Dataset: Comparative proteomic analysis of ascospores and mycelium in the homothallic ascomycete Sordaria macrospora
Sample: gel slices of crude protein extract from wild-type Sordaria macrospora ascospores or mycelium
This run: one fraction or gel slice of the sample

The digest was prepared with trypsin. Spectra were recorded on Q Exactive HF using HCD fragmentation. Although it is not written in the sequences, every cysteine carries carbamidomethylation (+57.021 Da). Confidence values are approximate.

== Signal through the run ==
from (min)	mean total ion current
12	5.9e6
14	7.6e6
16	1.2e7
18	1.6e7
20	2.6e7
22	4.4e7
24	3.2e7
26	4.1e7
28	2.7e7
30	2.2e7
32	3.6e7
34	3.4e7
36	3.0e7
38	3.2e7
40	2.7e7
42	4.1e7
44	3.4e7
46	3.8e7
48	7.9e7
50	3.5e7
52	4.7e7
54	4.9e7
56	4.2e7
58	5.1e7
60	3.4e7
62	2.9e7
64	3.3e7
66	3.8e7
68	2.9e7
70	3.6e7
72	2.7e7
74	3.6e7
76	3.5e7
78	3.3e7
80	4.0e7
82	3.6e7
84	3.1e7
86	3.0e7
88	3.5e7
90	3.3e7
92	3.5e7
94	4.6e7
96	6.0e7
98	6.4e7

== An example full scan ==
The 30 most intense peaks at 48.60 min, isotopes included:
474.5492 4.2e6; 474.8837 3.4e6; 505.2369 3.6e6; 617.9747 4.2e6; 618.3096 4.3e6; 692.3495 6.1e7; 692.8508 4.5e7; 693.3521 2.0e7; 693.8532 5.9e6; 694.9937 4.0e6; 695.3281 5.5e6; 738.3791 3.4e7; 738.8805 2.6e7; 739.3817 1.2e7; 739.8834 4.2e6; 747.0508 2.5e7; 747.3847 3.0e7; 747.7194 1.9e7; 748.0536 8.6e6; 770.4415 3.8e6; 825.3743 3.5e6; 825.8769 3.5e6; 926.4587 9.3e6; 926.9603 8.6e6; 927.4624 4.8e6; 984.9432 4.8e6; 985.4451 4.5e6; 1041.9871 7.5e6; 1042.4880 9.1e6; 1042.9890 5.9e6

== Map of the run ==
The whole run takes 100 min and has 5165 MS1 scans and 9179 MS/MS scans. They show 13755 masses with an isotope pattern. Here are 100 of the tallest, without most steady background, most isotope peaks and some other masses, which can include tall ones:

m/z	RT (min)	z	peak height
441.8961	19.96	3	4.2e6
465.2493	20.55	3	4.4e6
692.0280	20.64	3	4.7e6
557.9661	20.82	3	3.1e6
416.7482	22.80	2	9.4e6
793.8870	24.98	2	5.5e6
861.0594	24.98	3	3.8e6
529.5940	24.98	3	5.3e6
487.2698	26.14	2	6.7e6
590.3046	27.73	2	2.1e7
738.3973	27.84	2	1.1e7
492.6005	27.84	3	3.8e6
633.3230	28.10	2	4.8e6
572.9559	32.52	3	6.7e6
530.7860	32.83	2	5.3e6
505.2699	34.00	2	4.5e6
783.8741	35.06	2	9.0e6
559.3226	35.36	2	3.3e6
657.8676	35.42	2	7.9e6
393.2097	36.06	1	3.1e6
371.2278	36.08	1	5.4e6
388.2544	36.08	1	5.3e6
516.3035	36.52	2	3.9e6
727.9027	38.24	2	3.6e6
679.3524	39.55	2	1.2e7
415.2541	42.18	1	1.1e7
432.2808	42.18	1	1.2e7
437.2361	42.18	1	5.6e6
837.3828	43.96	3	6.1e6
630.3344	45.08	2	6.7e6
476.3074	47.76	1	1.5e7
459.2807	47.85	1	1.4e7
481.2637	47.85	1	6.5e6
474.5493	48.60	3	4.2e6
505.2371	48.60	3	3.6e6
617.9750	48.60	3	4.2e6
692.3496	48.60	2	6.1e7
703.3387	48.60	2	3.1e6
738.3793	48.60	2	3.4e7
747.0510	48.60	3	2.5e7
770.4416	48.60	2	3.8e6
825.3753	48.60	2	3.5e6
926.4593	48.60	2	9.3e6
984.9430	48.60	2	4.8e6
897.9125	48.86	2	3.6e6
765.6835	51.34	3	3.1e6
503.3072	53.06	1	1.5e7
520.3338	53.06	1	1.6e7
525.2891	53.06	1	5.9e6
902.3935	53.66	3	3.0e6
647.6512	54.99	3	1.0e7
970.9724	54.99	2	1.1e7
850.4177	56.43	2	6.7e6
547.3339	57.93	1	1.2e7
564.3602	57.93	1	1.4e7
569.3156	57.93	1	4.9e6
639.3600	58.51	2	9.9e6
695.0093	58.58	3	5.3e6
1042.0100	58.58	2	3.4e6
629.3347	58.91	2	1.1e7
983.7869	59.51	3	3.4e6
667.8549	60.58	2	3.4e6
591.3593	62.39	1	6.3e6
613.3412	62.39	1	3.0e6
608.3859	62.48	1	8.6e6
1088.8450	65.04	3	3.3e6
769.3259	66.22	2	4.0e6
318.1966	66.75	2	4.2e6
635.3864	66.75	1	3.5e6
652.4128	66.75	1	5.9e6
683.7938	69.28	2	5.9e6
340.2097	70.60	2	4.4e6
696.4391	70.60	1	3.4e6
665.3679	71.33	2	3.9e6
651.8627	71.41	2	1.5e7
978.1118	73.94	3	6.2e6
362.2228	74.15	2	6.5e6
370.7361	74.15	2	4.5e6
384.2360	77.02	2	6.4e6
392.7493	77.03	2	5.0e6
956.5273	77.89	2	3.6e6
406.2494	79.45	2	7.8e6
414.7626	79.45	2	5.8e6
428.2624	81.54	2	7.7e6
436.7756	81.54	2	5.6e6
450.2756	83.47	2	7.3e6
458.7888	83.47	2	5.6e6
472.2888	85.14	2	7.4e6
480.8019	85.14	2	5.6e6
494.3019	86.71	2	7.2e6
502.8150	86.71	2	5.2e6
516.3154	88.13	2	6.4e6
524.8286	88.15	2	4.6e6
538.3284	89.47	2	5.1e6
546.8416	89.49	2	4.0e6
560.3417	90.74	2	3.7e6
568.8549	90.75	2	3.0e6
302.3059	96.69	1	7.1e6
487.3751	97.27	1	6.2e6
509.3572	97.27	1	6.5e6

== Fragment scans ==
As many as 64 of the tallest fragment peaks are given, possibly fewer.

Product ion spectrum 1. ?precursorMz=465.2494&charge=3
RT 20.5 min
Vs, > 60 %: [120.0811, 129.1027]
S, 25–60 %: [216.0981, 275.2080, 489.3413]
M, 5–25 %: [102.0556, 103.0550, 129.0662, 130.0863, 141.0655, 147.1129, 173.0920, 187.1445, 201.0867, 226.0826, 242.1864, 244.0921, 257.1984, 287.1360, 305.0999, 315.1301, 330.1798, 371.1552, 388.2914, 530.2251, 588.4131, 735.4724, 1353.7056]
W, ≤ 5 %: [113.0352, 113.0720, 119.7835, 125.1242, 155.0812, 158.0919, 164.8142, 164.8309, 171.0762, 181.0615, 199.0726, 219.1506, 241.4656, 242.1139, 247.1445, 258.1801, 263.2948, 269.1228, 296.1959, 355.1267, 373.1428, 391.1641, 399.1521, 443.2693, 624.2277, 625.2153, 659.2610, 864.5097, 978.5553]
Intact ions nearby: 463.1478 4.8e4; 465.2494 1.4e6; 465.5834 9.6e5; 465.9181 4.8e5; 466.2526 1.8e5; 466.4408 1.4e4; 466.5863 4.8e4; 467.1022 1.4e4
Candidate: TNAENEFVTIKK
Conf.: 0.99
Peaks accounted for: imm(E) 102.0556, imm(F) 120.0811, y1-H2O 129.1027, y1-NH3 130.0863, y1 147.1129, int AE-CO 173.0920, b2-NH3 199.0726, int AE 201.0867, b2 216.0981, int FV-CO 219.1506, int EN-H2O 226.0826, int IK 242.1864, int EN 244.0921, int FV 247.1445, y2-H2O 257.1984, y2-NH3 258.1801, b3-H2O 269.1228, y2 275.2080, b3 287.1360, int NAE 315.1301, y3 388.2914, int NEF 391.1641, b4-NH3 399.1521, y4 489.3413, b5 530.2251, y5 588.4131, b6 659.2610, y6 735.4724, y7 864.5097, y8 978.5553

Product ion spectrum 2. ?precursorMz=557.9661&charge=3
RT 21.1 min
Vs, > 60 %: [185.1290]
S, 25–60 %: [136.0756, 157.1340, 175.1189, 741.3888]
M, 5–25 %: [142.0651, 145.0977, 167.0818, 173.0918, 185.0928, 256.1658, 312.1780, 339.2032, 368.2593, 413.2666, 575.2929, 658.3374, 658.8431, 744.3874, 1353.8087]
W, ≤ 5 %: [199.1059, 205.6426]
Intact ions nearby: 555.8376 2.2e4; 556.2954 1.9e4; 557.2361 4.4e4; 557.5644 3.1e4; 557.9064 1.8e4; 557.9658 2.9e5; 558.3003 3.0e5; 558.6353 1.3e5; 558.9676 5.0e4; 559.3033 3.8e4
Candidate: LAATPSAYRPPAATER
Conf.: 0.90
Peaks accounted for: imm(Y) 136.0756, int AT-CO 145.0977, a2 157.1340, int PS-H2O 167.0818, int AT 173.0918, y1 175.1189, int PS 185.0928, b2 185.1290, int TP 199.1059, b3 256.1658, b4-H2O 339.2032, int PSAYR 575.2929, y12++ 658.3374, y12++ 13C 658.8431, y7 741.3888, y14++ 744.3874

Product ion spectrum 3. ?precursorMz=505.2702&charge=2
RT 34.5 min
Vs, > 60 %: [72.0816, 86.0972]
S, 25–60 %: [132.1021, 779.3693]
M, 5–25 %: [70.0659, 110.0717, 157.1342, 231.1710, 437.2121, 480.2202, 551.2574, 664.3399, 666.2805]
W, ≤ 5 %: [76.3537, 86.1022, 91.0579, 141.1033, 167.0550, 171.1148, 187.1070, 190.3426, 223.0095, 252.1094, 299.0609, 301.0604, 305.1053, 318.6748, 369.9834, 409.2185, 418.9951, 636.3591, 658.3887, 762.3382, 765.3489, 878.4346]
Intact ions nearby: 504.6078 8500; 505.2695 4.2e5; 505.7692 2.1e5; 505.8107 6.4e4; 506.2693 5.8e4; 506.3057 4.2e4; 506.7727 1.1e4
Candidate: LGEHNIDVL
Conf.: 0.99
Peaks accounted for: imm(V) 72.0816, imm(L/I) 86.0972, imm(H) 110.0717, y1 132.1021, b2 171.1148, y2 231.1710, int HN 252.1094, a4 409.2185, b4 437.2121, int HNID 480.2202, b5 551.2574, b6 664.3399, b7-NH3 762.3382, b7 779.3693, b8 878.4346

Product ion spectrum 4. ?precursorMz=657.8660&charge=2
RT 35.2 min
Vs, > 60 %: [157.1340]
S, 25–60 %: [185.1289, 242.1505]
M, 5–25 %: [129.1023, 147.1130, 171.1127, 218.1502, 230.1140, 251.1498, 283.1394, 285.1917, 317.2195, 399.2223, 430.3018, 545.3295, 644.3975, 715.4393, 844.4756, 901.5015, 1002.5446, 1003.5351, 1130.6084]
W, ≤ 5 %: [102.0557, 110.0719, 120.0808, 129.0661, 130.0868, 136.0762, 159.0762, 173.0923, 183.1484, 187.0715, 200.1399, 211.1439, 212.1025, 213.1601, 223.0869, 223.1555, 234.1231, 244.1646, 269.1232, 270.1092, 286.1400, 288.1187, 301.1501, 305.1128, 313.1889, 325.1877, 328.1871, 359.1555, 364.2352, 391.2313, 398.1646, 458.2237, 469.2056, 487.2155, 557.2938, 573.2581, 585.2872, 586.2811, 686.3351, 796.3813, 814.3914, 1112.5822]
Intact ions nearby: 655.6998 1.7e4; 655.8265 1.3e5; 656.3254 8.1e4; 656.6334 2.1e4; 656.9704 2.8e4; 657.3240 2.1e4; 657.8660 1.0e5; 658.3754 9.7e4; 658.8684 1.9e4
Candidate: AIGATGEAVDLVAK
Conf.: 0.99
Peaks accounted for: imm(E) 102.0557, int GA 129.0661, y1-H2O 129.1023, y1-NH3 130.0868, y1 147.1130, a2 157.1340, int TG 159.0762, int IG 171.1127, int AT 173.0923, b2 185.1289, int GE 187.0715, y2-H2O 200.1399, int GAT-H2O 212.1025, int LV 213.1601, y2 218.1502, int GAT 230.1140, b3 242.1505, int TGE-H2O 270.1092, a4 285.1917, int AVD 286.1400, int TGE 288.1187, b4 313.1889, y3 317.2195, int VDL 328.1871, int ATGE 359.1555, int AVDL 399.2223, y4 430.3018, y5 545.3295, y12-NH3++ 557.2938, y6 644.3975, y7 715.4393, y8 844.4756, y9 901.5015, y10 1002.5446, y12 1130.6084

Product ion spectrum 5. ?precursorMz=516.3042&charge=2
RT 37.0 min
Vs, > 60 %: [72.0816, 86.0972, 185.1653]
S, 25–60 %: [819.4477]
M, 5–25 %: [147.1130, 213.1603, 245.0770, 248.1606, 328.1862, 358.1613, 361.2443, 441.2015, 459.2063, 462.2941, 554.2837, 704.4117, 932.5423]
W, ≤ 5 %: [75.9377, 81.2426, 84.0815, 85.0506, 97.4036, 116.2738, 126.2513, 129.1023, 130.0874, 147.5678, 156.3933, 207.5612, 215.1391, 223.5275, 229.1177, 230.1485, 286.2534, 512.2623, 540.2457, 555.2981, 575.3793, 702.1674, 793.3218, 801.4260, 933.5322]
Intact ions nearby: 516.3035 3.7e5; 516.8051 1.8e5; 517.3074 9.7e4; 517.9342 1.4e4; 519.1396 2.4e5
Candidate: VLDELTLTK
Conf.: 0.99
Peaks accounted for: imm(V) 72.0816, imm(K-NH3) 84.0815, imm(L/I) 86.0972, y1-H2O 129.1023, y1-NH3 130.0874, y1 147.1130, a2 185.1653, b2 213.1603, int LT 215.1391, int LD 229.1177, y2-H2O 230.1485, int DE 245.0770, y2 248.1606, b3 328.1862, int LDE 358.1613, y3 361.2443, int DELT 459.2063, y4 462.2941, y5 575.3793, y6 704.4117, y7-H2O 801.4260, y7 819.4477, y8 932.5423

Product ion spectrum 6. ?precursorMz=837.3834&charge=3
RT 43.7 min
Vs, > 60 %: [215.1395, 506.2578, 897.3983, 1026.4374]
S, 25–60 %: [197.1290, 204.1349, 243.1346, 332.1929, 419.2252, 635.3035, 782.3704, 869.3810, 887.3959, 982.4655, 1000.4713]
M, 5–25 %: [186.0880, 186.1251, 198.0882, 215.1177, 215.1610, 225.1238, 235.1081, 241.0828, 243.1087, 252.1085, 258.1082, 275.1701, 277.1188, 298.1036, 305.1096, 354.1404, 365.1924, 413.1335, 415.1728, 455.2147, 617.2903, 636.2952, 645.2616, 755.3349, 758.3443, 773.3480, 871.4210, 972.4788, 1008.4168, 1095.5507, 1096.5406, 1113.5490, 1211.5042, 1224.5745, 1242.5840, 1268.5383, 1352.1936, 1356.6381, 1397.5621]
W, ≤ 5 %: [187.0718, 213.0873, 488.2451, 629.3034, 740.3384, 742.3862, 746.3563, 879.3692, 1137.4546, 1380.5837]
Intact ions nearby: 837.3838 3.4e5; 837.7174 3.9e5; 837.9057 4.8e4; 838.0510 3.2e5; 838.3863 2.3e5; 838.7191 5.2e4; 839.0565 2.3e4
Candidate: EIETYHNLLEGGQEDFESSGAGK
Conf.: 0.99
Peaks accounted for: int GQ 186.0880, y2-H2O 186.1251, int EG 187.0718, y2 204.1349, a2 215.1395, b2-H2O 225.1238, int GGQ 243.1087, b2 243.1346, int HN 252.1085, int QE 258.1082, y3 275.1701, int FE 277.1188, y4 332.1929, int HNL 365.1924, int YHN 415.1728, y5 419.2252, b4-H2O 455.2147, y6-H2O 488.2451, y6 506.2578, y7-H2O 617.2903, y7 635.3035, b5 636.2952, b6-H2O 755.3349, b6 773.3480, y8 782.3704, b7-H2O 869.3810, y9-H2O 879.3692, b7 887.3959, y9 897.3983, a8 972.4788, b8-H2O 982.4655, b8 1000.4713, y10-H2O 1008.4168, y10 1026.4374, b9-H2O 1095.5507, b9-NH3 1096.5406, b9 1113.5490, y11-NH3 1137.4546, y12 1211.5042, b10-H2O 1224.5745, b10 1242.5840, y13 1268.5383, b12 1356.6381, y14 1397.5621

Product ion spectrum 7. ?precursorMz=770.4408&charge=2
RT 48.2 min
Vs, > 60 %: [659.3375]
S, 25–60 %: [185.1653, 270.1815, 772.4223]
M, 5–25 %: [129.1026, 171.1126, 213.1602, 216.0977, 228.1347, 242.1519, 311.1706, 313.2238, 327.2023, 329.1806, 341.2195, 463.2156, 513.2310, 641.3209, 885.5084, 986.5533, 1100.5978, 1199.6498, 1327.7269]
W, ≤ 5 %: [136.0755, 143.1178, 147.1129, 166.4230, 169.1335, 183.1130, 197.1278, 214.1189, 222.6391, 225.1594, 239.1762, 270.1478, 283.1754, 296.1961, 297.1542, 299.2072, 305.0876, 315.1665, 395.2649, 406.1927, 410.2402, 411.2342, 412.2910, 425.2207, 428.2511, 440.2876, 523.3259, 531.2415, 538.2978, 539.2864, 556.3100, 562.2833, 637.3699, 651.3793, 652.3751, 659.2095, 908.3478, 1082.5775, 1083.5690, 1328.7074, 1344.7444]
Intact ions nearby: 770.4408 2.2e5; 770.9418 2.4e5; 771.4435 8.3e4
Candidate: VIGAVNTIIPVGSGDK
Conf.: 0.99
Peaks accounted for: y1-H2O 129.1026, int IG-CO 143.1178, y1 147.1129, int PV-CO 169.1335, int IG 171.1126, a2 185.1653, int PV 197.1278, b2 213.1602, int VN 214.1189, int NT 216.0977, int GAV 228.1347, int IGA 242.1519, b3 270.1815, int VNT-H2O 297.1542, int NTI-H2O 311.1706, a4 313.2238, int VNT 315.1665, int NTI 329.1806, b4 341.2195, y4 406.1927, a5 412.2910, int VNTI 428.2511, b5 440.2876, y5 463.2156, int PVGSGD 513.2310, y6 562.2833, b7-H2O 637.3699, y7-H2O 641.3209, y7 659.3375, y8 772.4223, y9 885.5084, y10 986.5533, y11-H2O 1082.5775, y11-NH3 1083.5690, y11 1100.5978, y14 1327.7269

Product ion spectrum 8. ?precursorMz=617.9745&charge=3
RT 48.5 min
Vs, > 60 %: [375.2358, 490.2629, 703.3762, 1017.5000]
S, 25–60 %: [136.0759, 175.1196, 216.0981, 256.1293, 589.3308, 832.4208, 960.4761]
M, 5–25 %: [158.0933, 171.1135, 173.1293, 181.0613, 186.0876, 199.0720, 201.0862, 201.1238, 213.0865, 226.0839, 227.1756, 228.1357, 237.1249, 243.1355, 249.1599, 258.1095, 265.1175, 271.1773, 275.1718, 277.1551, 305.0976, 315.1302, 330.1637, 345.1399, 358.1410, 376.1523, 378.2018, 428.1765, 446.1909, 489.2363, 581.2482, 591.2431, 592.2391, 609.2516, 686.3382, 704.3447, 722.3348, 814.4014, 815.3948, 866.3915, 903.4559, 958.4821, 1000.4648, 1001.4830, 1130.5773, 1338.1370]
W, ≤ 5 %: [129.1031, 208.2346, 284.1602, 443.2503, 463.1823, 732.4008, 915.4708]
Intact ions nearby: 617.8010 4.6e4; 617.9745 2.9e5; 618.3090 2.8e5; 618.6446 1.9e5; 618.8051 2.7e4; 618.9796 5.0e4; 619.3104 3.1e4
Candidate: SQETYLLGGAENVDSLR
Conf.: 0.99
Peaks accounted for: imm(Y) 136.0759, y1-NH3 158.0933, int LG 171.1135, int SL-CO 173.1293, y1 175.1196, int GGA 186.0876, b2-NH3 199.0720, int AE 201.0862, int SL 201.1238, b2 216.0981, int LL 227.1756, int LGG 228.1357, y4-NH3++ 237.1249, int YL-CO 249.1599, int QE 258.1095, int TY 265.1175, y2-NH3 271.1773, int YL 277.1551, int AEN 315.1302, b3 345.1399, y3 375.2358, int TYL 378.2018, b4-H2O 428.1765, b4 446.1909, y4 490.2629, y5 589.3308, b5-H2O 591.2431, b5 609.2516, y6 703.3762, b6 722.3348, y7-H2O 814.4014, y7-NH3 815.3948, y7 832.4208, y8 903.4559, y9 960.4761, y10-NH3 1000.4648, y10 1017.5000, y11 1130.5773

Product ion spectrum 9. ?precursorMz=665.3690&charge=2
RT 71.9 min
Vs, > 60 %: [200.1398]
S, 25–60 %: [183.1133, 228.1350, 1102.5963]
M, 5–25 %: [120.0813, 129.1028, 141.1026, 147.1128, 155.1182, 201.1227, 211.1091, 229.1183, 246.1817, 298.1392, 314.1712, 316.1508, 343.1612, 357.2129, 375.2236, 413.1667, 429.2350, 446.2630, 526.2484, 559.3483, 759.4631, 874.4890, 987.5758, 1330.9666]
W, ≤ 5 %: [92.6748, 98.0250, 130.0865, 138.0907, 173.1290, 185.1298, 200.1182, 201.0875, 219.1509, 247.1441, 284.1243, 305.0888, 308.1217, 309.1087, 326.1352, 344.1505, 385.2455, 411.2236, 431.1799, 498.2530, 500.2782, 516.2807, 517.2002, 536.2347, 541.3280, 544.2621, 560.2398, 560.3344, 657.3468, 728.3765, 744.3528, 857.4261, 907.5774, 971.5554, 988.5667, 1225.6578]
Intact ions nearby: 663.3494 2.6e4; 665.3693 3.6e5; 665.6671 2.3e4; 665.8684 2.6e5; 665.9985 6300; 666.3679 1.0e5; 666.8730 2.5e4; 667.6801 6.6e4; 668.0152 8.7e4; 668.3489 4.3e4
Candidate: NLDLDSIIAEVK
Conf.: 0.99
Peaks accounted for: y1-H2O 129.1028, y1-NH3 130.0865, y1 147.1128, int SI-CO 173.1290, int SI-H2O 183.1133, int IA 185.1298, a2 200.1398, int AE 201.0875, int SI 201.1227, b2-NH3 211.1091, b2 228.1350, int LD 229.1183, y2 246.1817, int LDS-H2O 298.1392, int IAE 314.1712, int LDS 316.1508, b3-NH3 326.1352, b3 343.1612, y3-H2O 357.2129, y3 375.2236, int SIIA 385.2455, y4-NH3 429.2350, int DLDS 431.1799, y4 446.2630, y5 559.3483, y7 759.4631, y8 874.4890, y9 987.5758, y10 1102.5963

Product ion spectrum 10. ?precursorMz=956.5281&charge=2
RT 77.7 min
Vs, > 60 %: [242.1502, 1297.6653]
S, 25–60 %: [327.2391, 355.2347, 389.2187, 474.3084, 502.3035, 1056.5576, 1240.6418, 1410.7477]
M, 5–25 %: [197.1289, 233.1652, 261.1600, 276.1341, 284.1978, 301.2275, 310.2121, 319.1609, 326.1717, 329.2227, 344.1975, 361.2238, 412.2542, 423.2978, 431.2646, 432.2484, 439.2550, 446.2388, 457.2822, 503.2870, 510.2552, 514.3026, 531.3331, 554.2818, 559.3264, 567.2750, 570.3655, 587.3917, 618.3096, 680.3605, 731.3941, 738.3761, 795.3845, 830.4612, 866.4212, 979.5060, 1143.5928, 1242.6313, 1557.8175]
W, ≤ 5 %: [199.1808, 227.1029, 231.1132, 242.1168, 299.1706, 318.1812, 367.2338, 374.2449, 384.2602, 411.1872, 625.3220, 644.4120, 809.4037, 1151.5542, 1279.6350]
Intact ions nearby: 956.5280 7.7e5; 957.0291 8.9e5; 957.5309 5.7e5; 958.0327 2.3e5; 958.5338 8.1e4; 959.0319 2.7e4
Candidate: AGLIFIGPSPEVIDALGDK
Conf.: 0.99
Peaks accounted for: int PE 227.1029, int IF-CO 233.1652, b3 242.1502, int IF 261.1600, int GLI 284.1978, int FIG 318.1812, y3 319.1609, int PEV 326.1717, a4 327.2391, b4 355.2347, int LIF 374.2449, int PSPE 411.1872, int GLIF 431.2646, y4 432.2484, int PEVI 439.2550, a5 474.3084, b5 502.3035, y5 503.2870, int PSPEV 510.2552, int PEVID 554.2818, y6 618.3096, int PEVIDA 625.3220, y7 731.3941, y8 830.4612, y10 1056.5576, y11 1143.5928, y12 1240.6418, y13 1297.6653, y14 1410.7477, y15 1557.8175

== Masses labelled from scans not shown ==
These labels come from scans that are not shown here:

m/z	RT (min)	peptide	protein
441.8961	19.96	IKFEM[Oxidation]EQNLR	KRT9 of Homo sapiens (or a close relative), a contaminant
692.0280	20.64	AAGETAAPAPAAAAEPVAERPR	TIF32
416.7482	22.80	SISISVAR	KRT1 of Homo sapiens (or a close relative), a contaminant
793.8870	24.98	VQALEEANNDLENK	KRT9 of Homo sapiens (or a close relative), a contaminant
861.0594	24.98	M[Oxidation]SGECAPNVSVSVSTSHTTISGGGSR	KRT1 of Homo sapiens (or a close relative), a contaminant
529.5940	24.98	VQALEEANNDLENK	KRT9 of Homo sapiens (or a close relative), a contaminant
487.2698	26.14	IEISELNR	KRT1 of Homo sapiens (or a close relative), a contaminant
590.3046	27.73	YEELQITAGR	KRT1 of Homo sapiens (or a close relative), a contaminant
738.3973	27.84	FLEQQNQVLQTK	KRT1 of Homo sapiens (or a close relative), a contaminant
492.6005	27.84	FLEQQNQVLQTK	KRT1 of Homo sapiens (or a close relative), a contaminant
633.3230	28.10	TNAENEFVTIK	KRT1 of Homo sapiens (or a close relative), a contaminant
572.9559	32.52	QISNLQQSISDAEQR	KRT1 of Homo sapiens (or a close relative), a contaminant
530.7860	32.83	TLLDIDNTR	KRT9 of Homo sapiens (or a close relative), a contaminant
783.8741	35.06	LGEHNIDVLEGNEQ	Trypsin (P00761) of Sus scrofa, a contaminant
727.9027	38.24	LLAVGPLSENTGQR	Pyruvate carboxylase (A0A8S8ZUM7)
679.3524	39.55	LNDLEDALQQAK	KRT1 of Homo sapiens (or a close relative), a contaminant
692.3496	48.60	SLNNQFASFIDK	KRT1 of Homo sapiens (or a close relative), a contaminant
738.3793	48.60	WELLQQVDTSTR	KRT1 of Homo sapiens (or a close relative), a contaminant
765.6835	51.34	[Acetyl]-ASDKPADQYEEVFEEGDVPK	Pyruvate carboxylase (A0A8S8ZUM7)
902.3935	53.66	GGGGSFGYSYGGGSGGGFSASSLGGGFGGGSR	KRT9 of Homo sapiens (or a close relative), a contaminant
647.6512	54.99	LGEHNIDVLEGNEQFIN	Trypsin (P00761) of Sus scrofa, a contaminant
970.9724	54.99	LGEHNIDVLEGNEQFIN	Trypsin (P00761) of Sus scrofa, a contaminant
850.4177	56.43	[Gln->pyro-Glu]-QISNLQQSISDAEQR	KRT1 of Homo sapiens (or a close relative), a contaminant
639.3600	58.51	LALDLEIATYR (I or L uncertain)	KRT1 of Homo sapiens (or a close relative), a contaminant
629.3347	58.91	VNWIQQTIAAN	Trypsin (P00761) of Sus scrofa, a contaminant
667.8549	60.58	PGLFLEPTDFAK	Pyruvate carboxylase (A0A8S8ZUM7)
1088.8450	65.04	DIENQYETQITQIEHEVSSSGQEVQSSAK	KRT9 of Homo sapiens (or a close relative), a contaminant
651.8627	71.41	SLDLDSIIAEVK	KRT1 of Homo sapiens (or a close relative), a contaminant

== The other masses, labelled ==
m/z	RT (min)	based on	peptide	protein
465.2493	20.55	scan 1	TNAENEFVTIKK	KRT1 of Homo sapiens (or a close relative), a contaminant
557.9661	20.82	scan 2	LAATPSAYRPPAATER	TIF32
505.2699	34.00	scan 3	LGEHNIDVL	Trypsin (P00761) of Sus scrofa, a contaminant
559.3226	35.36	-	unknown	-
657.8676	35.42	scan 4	AIGATGEAVDLVAK	Catalase (A0A8S8ZIV8)
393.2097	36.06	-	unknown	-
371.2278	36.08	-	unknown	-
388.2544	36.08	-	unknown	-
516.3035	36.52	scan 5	VLDELTLTK	KRT10 of Homo sapiens (or a close relative), a contaminant
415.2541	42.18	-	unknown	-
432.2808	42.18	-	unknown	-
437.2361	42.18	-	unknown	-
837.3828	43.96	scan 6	EIETYHNLLEGGQEDFESSGAGK	KRT9 of Homo sapiens (or a close relative), a contaminant
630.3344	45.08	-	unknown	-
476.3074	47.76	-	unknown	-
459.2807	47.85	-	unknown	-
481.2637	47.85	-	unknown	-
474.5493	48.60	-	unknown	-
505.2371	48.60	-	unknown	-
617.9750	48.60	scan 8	SQETYLLGGAENVDSLR	CLU1
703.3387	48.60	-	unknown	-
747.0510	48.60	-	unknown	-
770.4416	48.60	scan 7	VIGAVNTIIPVGSGDK	Pentafunctional AROM polypeptide (A0A8S8ZL03)
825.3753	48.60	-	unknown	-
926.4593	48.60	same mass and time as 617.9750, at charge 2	SQETYLLGGAENVDSLR	CLU1
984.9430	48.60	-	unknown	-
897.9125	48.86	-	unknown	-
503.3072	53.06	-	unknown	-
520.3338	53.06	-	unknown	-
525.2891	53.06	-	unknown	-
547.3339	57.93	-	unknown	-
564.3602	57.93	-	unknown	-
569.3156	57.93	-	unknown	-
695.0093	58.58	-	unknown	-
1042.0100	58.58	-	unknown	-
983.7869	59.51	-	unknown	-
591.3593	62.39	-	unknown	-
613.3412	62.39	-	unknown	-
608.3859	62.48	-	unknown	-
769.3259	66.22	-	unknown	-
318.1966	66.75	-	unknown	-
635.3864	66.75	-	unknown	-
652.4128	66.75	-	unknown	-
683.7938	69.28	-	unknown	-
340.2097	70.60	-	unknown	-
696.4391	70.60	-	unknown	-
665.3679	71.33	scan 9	NLDLDSIIAEVK	KRT2 of Homo sapiens (or a close relative), a contaminant
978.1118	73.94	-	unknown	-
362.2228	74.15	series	probably a PEG-type polymer or detergent, one of a series 44.026 Da apart in neutral mass	-
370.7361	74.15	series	probably a PEG-type polymer or detergent, one of a series 44.026 Da apart in neutral mass	-
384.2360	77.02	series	probably a PEG-type polymer or detergent, one of a series 44.026 Da apart in neutral mass	-
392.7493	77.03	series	probably a PEG-type polymer or detergent, one of a series 44.026 Da apart in neutral mass	-
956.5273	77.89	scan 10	AGLIFIGPSPEVIDALGDK	Pyruvate carboxylase (A0A8S8ZUM7)
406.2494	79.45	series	probably a PEG-type polymer or detergent, one of a series 44.026 Da apart in neutral mass	-
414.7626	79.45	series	probably a PEG-type polymer or detergent, one of a series 44.026 Da apart in neutral mass	-
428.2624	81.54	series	probably a PEG-type polymer or detergent, one of a series 44.026 Da apart in neutral mass	-
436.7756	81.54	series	probably a PEG-type polymer or detergent, one of a series 44.026 Da apart in neutral mass	-
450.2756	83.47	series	probably a PEG-type polymer or detergent, one of a series 44.026 Da apart in neutral mass	-
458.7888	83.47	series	probably a PEG-type polymer or detergent, one of a series 44.026 Da apart in neutral mass	-
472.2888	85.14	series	probably a PEG-type polymer or detergent, one of a series 44.026 Da apart in neutral mass	-
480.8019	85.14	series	probably a PEG-type polymer or detergent, one of a series 44.026 Da apart in neutral mass	-
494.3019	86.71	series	probably a PEG-type polymer or detergent, one of a series 44.026 Da apart in neutral mass	-
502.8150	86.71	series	probably a PEG-type polymer or detergent, one of a series 44.026 Da apart in neutral mass	-
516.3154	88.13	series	probably a PEG-type polymer or detergent, one of a series 44.026 Da apart in neutral mass	-
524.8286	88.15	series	probably a PEG-type polymer or detergent, one of a series 44.026 Da apart in neutral mass	-
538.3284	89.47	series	probably a PEG-type polymer or detergent, one of a series 44.026 Da apart in neutral mass	-
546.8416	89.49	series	probably a PEG-type polymer or detergent, one of a series 44.026 Da apart in neutral mass	-
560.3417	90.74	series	probably a PEG-type polymer or detergent, one of a series 44.026 Da apart in neutral mass	-
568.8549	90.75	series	probably a PEG-type polymer or detergent, one of a series 44.026 Da apart in neutral mass	-
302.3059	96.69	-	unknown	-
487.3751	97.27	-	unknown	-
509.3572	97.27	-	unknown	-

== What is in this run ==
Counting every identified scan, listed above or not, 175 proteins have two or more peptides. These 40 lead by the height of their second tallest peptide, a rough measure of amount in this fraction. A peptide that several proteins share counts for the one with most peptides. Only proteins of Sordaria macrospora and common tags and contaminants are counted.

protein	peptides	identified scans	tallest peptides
Keratin, type II cytoskeletal 1 (KRT1, P04264, Homo sapiens), a common contaminant	42	131	6.1e7 3.4e7 2.1e7
Trypsin (P00761, Sus scrofa), a common contaminant	11	34	6.0e7 1.1e7 1.1e7
Keratin, type I cytoskeletal 9 (KRT9, P35527, Homo sapiens), a common contaminant	30	58	6.1e6 5.5e6 5.3e6
Keratin, type I cytoskeletal 10 (KRT10, P13645, Homo sapiens), a common contaminant	31	64	7.5e6 5.1e6 3.9e6
Pyruvate carboxylase (SMACR_05967, A0A8S8ZUM7)	44	117	3.6e6 3.6e6 3.4e6
Eukaryotic translation initiation factor 3 subunit A (TIF32, A0A8S8ZVP5)	31	63	4.7e6 3.1e6 2.3e6
Clustered mitochondria protein homolog (CLU1, A0A8S8ZTN5)	43	71	4.2e6 2.9e6 2.1e6
Catalase (SMACR_04557, A0A8S8ZIV8)	30	71	7.9e6 2.6e6 2.3e6
Keratin, type II cytoskeletal 2 epidermal (KRT2, P35908, Homo sapiens), a common contaminant	16	33	3.9e6 2.6e6 2.0e6
Keratin, type I cytoskeletal 14 (KRT14, P02533, Homo sapiens), a common contaminant	14	25	4.4e6 2.6e6 1.4e6
Elongation factor 3 (SMACR_03040, A0A8S8ZNZ7)	35	67	1.8e6 1.6e6 1.2e6
Isoleucine--tRNA ligase, cytoplasmic (SMACR_07812, A0A8S8ZH26)	34	59	2.2e6 1.6e6 1.1e6
FAD-binding PCMH-type domain-containing protein (SMACR_07193, A0A8S8ZNW0)	26	43	2.4e6 1.6e6 1.3e6
Beta-casein (CSN2, P02666, Bos taurus), a common contaminant	2	2	1.6e6 1.6e6
Clathrin heavy chain (SMACR_05963, A0A8S8ZQY1)	47	73	1.7e6 1.4e6 1.4e6
Keratin, type II cytoskeletal 5 (KRT5, P13647, Homo sapiens), a common contaminant	16	24	1.3e6 1.3e6 8.4e5
Phosphoribosylformylglycinamidine synthase (SMACR_03769, A0A8S8ZIR4)	29	36	2.3e6 1.1e6 9.1e5
DUF6987 domain-containing protein (SMACR_01815, A0A8S9A5T4)	17	24	1.2e6 1.1e6 9.9e5
Alpha-S2-casein (CSN1S2, P02663, Bos taurus), a common contaminant	3	5	1.4e6 1.1e6 8.1e5
26S proteasome regulatory subunit RPN2 (SMACR_08623, A0A8S8ZDR2)	28	50	1.3e6 1.0e6 9.8e5
Keratin, type II cytoskeletal 6A (KRT6A, P02538, Homo sapiens), a common contaminant	3	4	1.2e6 1.0e6 1.8e5
Kappa-casein (CSN3, P02668, Bos taurus), a common contaminant	2	4	1.0e6 1.0e6
Pentafunctional AROM polypeptide (SMACR_02366, A0A8S8ZL03)	40	62	3.8e6 8.8e5 8.2e5
Keratin, type II cytoskeletal 6B (KRT6B, P04259, Homo sapiens), a common contaminant	11	13	1.8e6 8.8e5 5.3e5
Keratin, type I cytoskeletal 16 (KRT16, P08779, Homo sapiens), a common contaminant	9	15	8.8e5 8.5e5 7.8e5
K Homology domain-containing protein (SMACR_06322, A0A8S9A2Y0)	35	53	8.9e5 8.2e5 7.4e5
Alpha-aminoadipate reductase (SMACR_01210, A0A8S8ZNX2)	34	51	9.7e5 7.7e5 6.3e5
Alpha-S1-casein (CSN1S1, P02662, Bos taurus), a common contaminant	6	17	1.4e6 7.6e5 7.4e5
TATA-binding protein interacting (TIP20) domain-containing protein (SMACR_07972, A0A8S8ZMD9)	32	44	9.7e5 7.3e5 6.4e5
Uncharacterized protein (SMACR_06091, A0A8S8ZSS7)	19	22	7.6e5 7.1e5 6.8e5
Sulfite reductase [NADPH] subunit beta (SMACR_07163, A0A8S8ZTY8)	22	28	6.7e5 6.6e5 6.1e5
Eukaryotic translation initiation factor 5B (SMACR_01718, A0A8S9A5E6)	24	31	8.6e5 6.5e5 6.3e5
Protein transport protein SEC31 (SMACR_06728, A0A8S8ZL78)	27	38	1.0e6 6.4e5 6.4e5
Pyrimidine-specific carbamoyl phosphate synthase-aspartate carbamoyl transferase (SMACR_00930, A0A8S8ZWV7)	36	49	8.7e5 6.1e5 5.0e5
eIF-2-alpha kinase activator GCN1 (SMACR_07644, A0A8S8ZWV6)	50	61	1.1e6 5.7e5 4.2e5
Carbamoyl phosphate synthase arginine-specific large chain, mitochondrial (SMACR_04331, A0A8S9A1H8)	26	32	8.1e5 5.6e5 5.3e5
Uncharacterized protein (SMACR_06292, A0A8S8ZWH9)	18	24	9.3e5 5.5e5 5.2e5
Albumin (ALB, P02768, Homo sapiens), a common contaminant	14	18	5.5e5 5.5e5 4.7e5
Coatomer subunit alpha (SMACR_03535, A0A8S8ZZB5)	33	41	6.6e5 4.8e5 3.5e5
Adenosylhomocysteinase (SMACR_03032, A0A8S8ZTV9)	5	7	5.0e5 4.8e5 3.7e5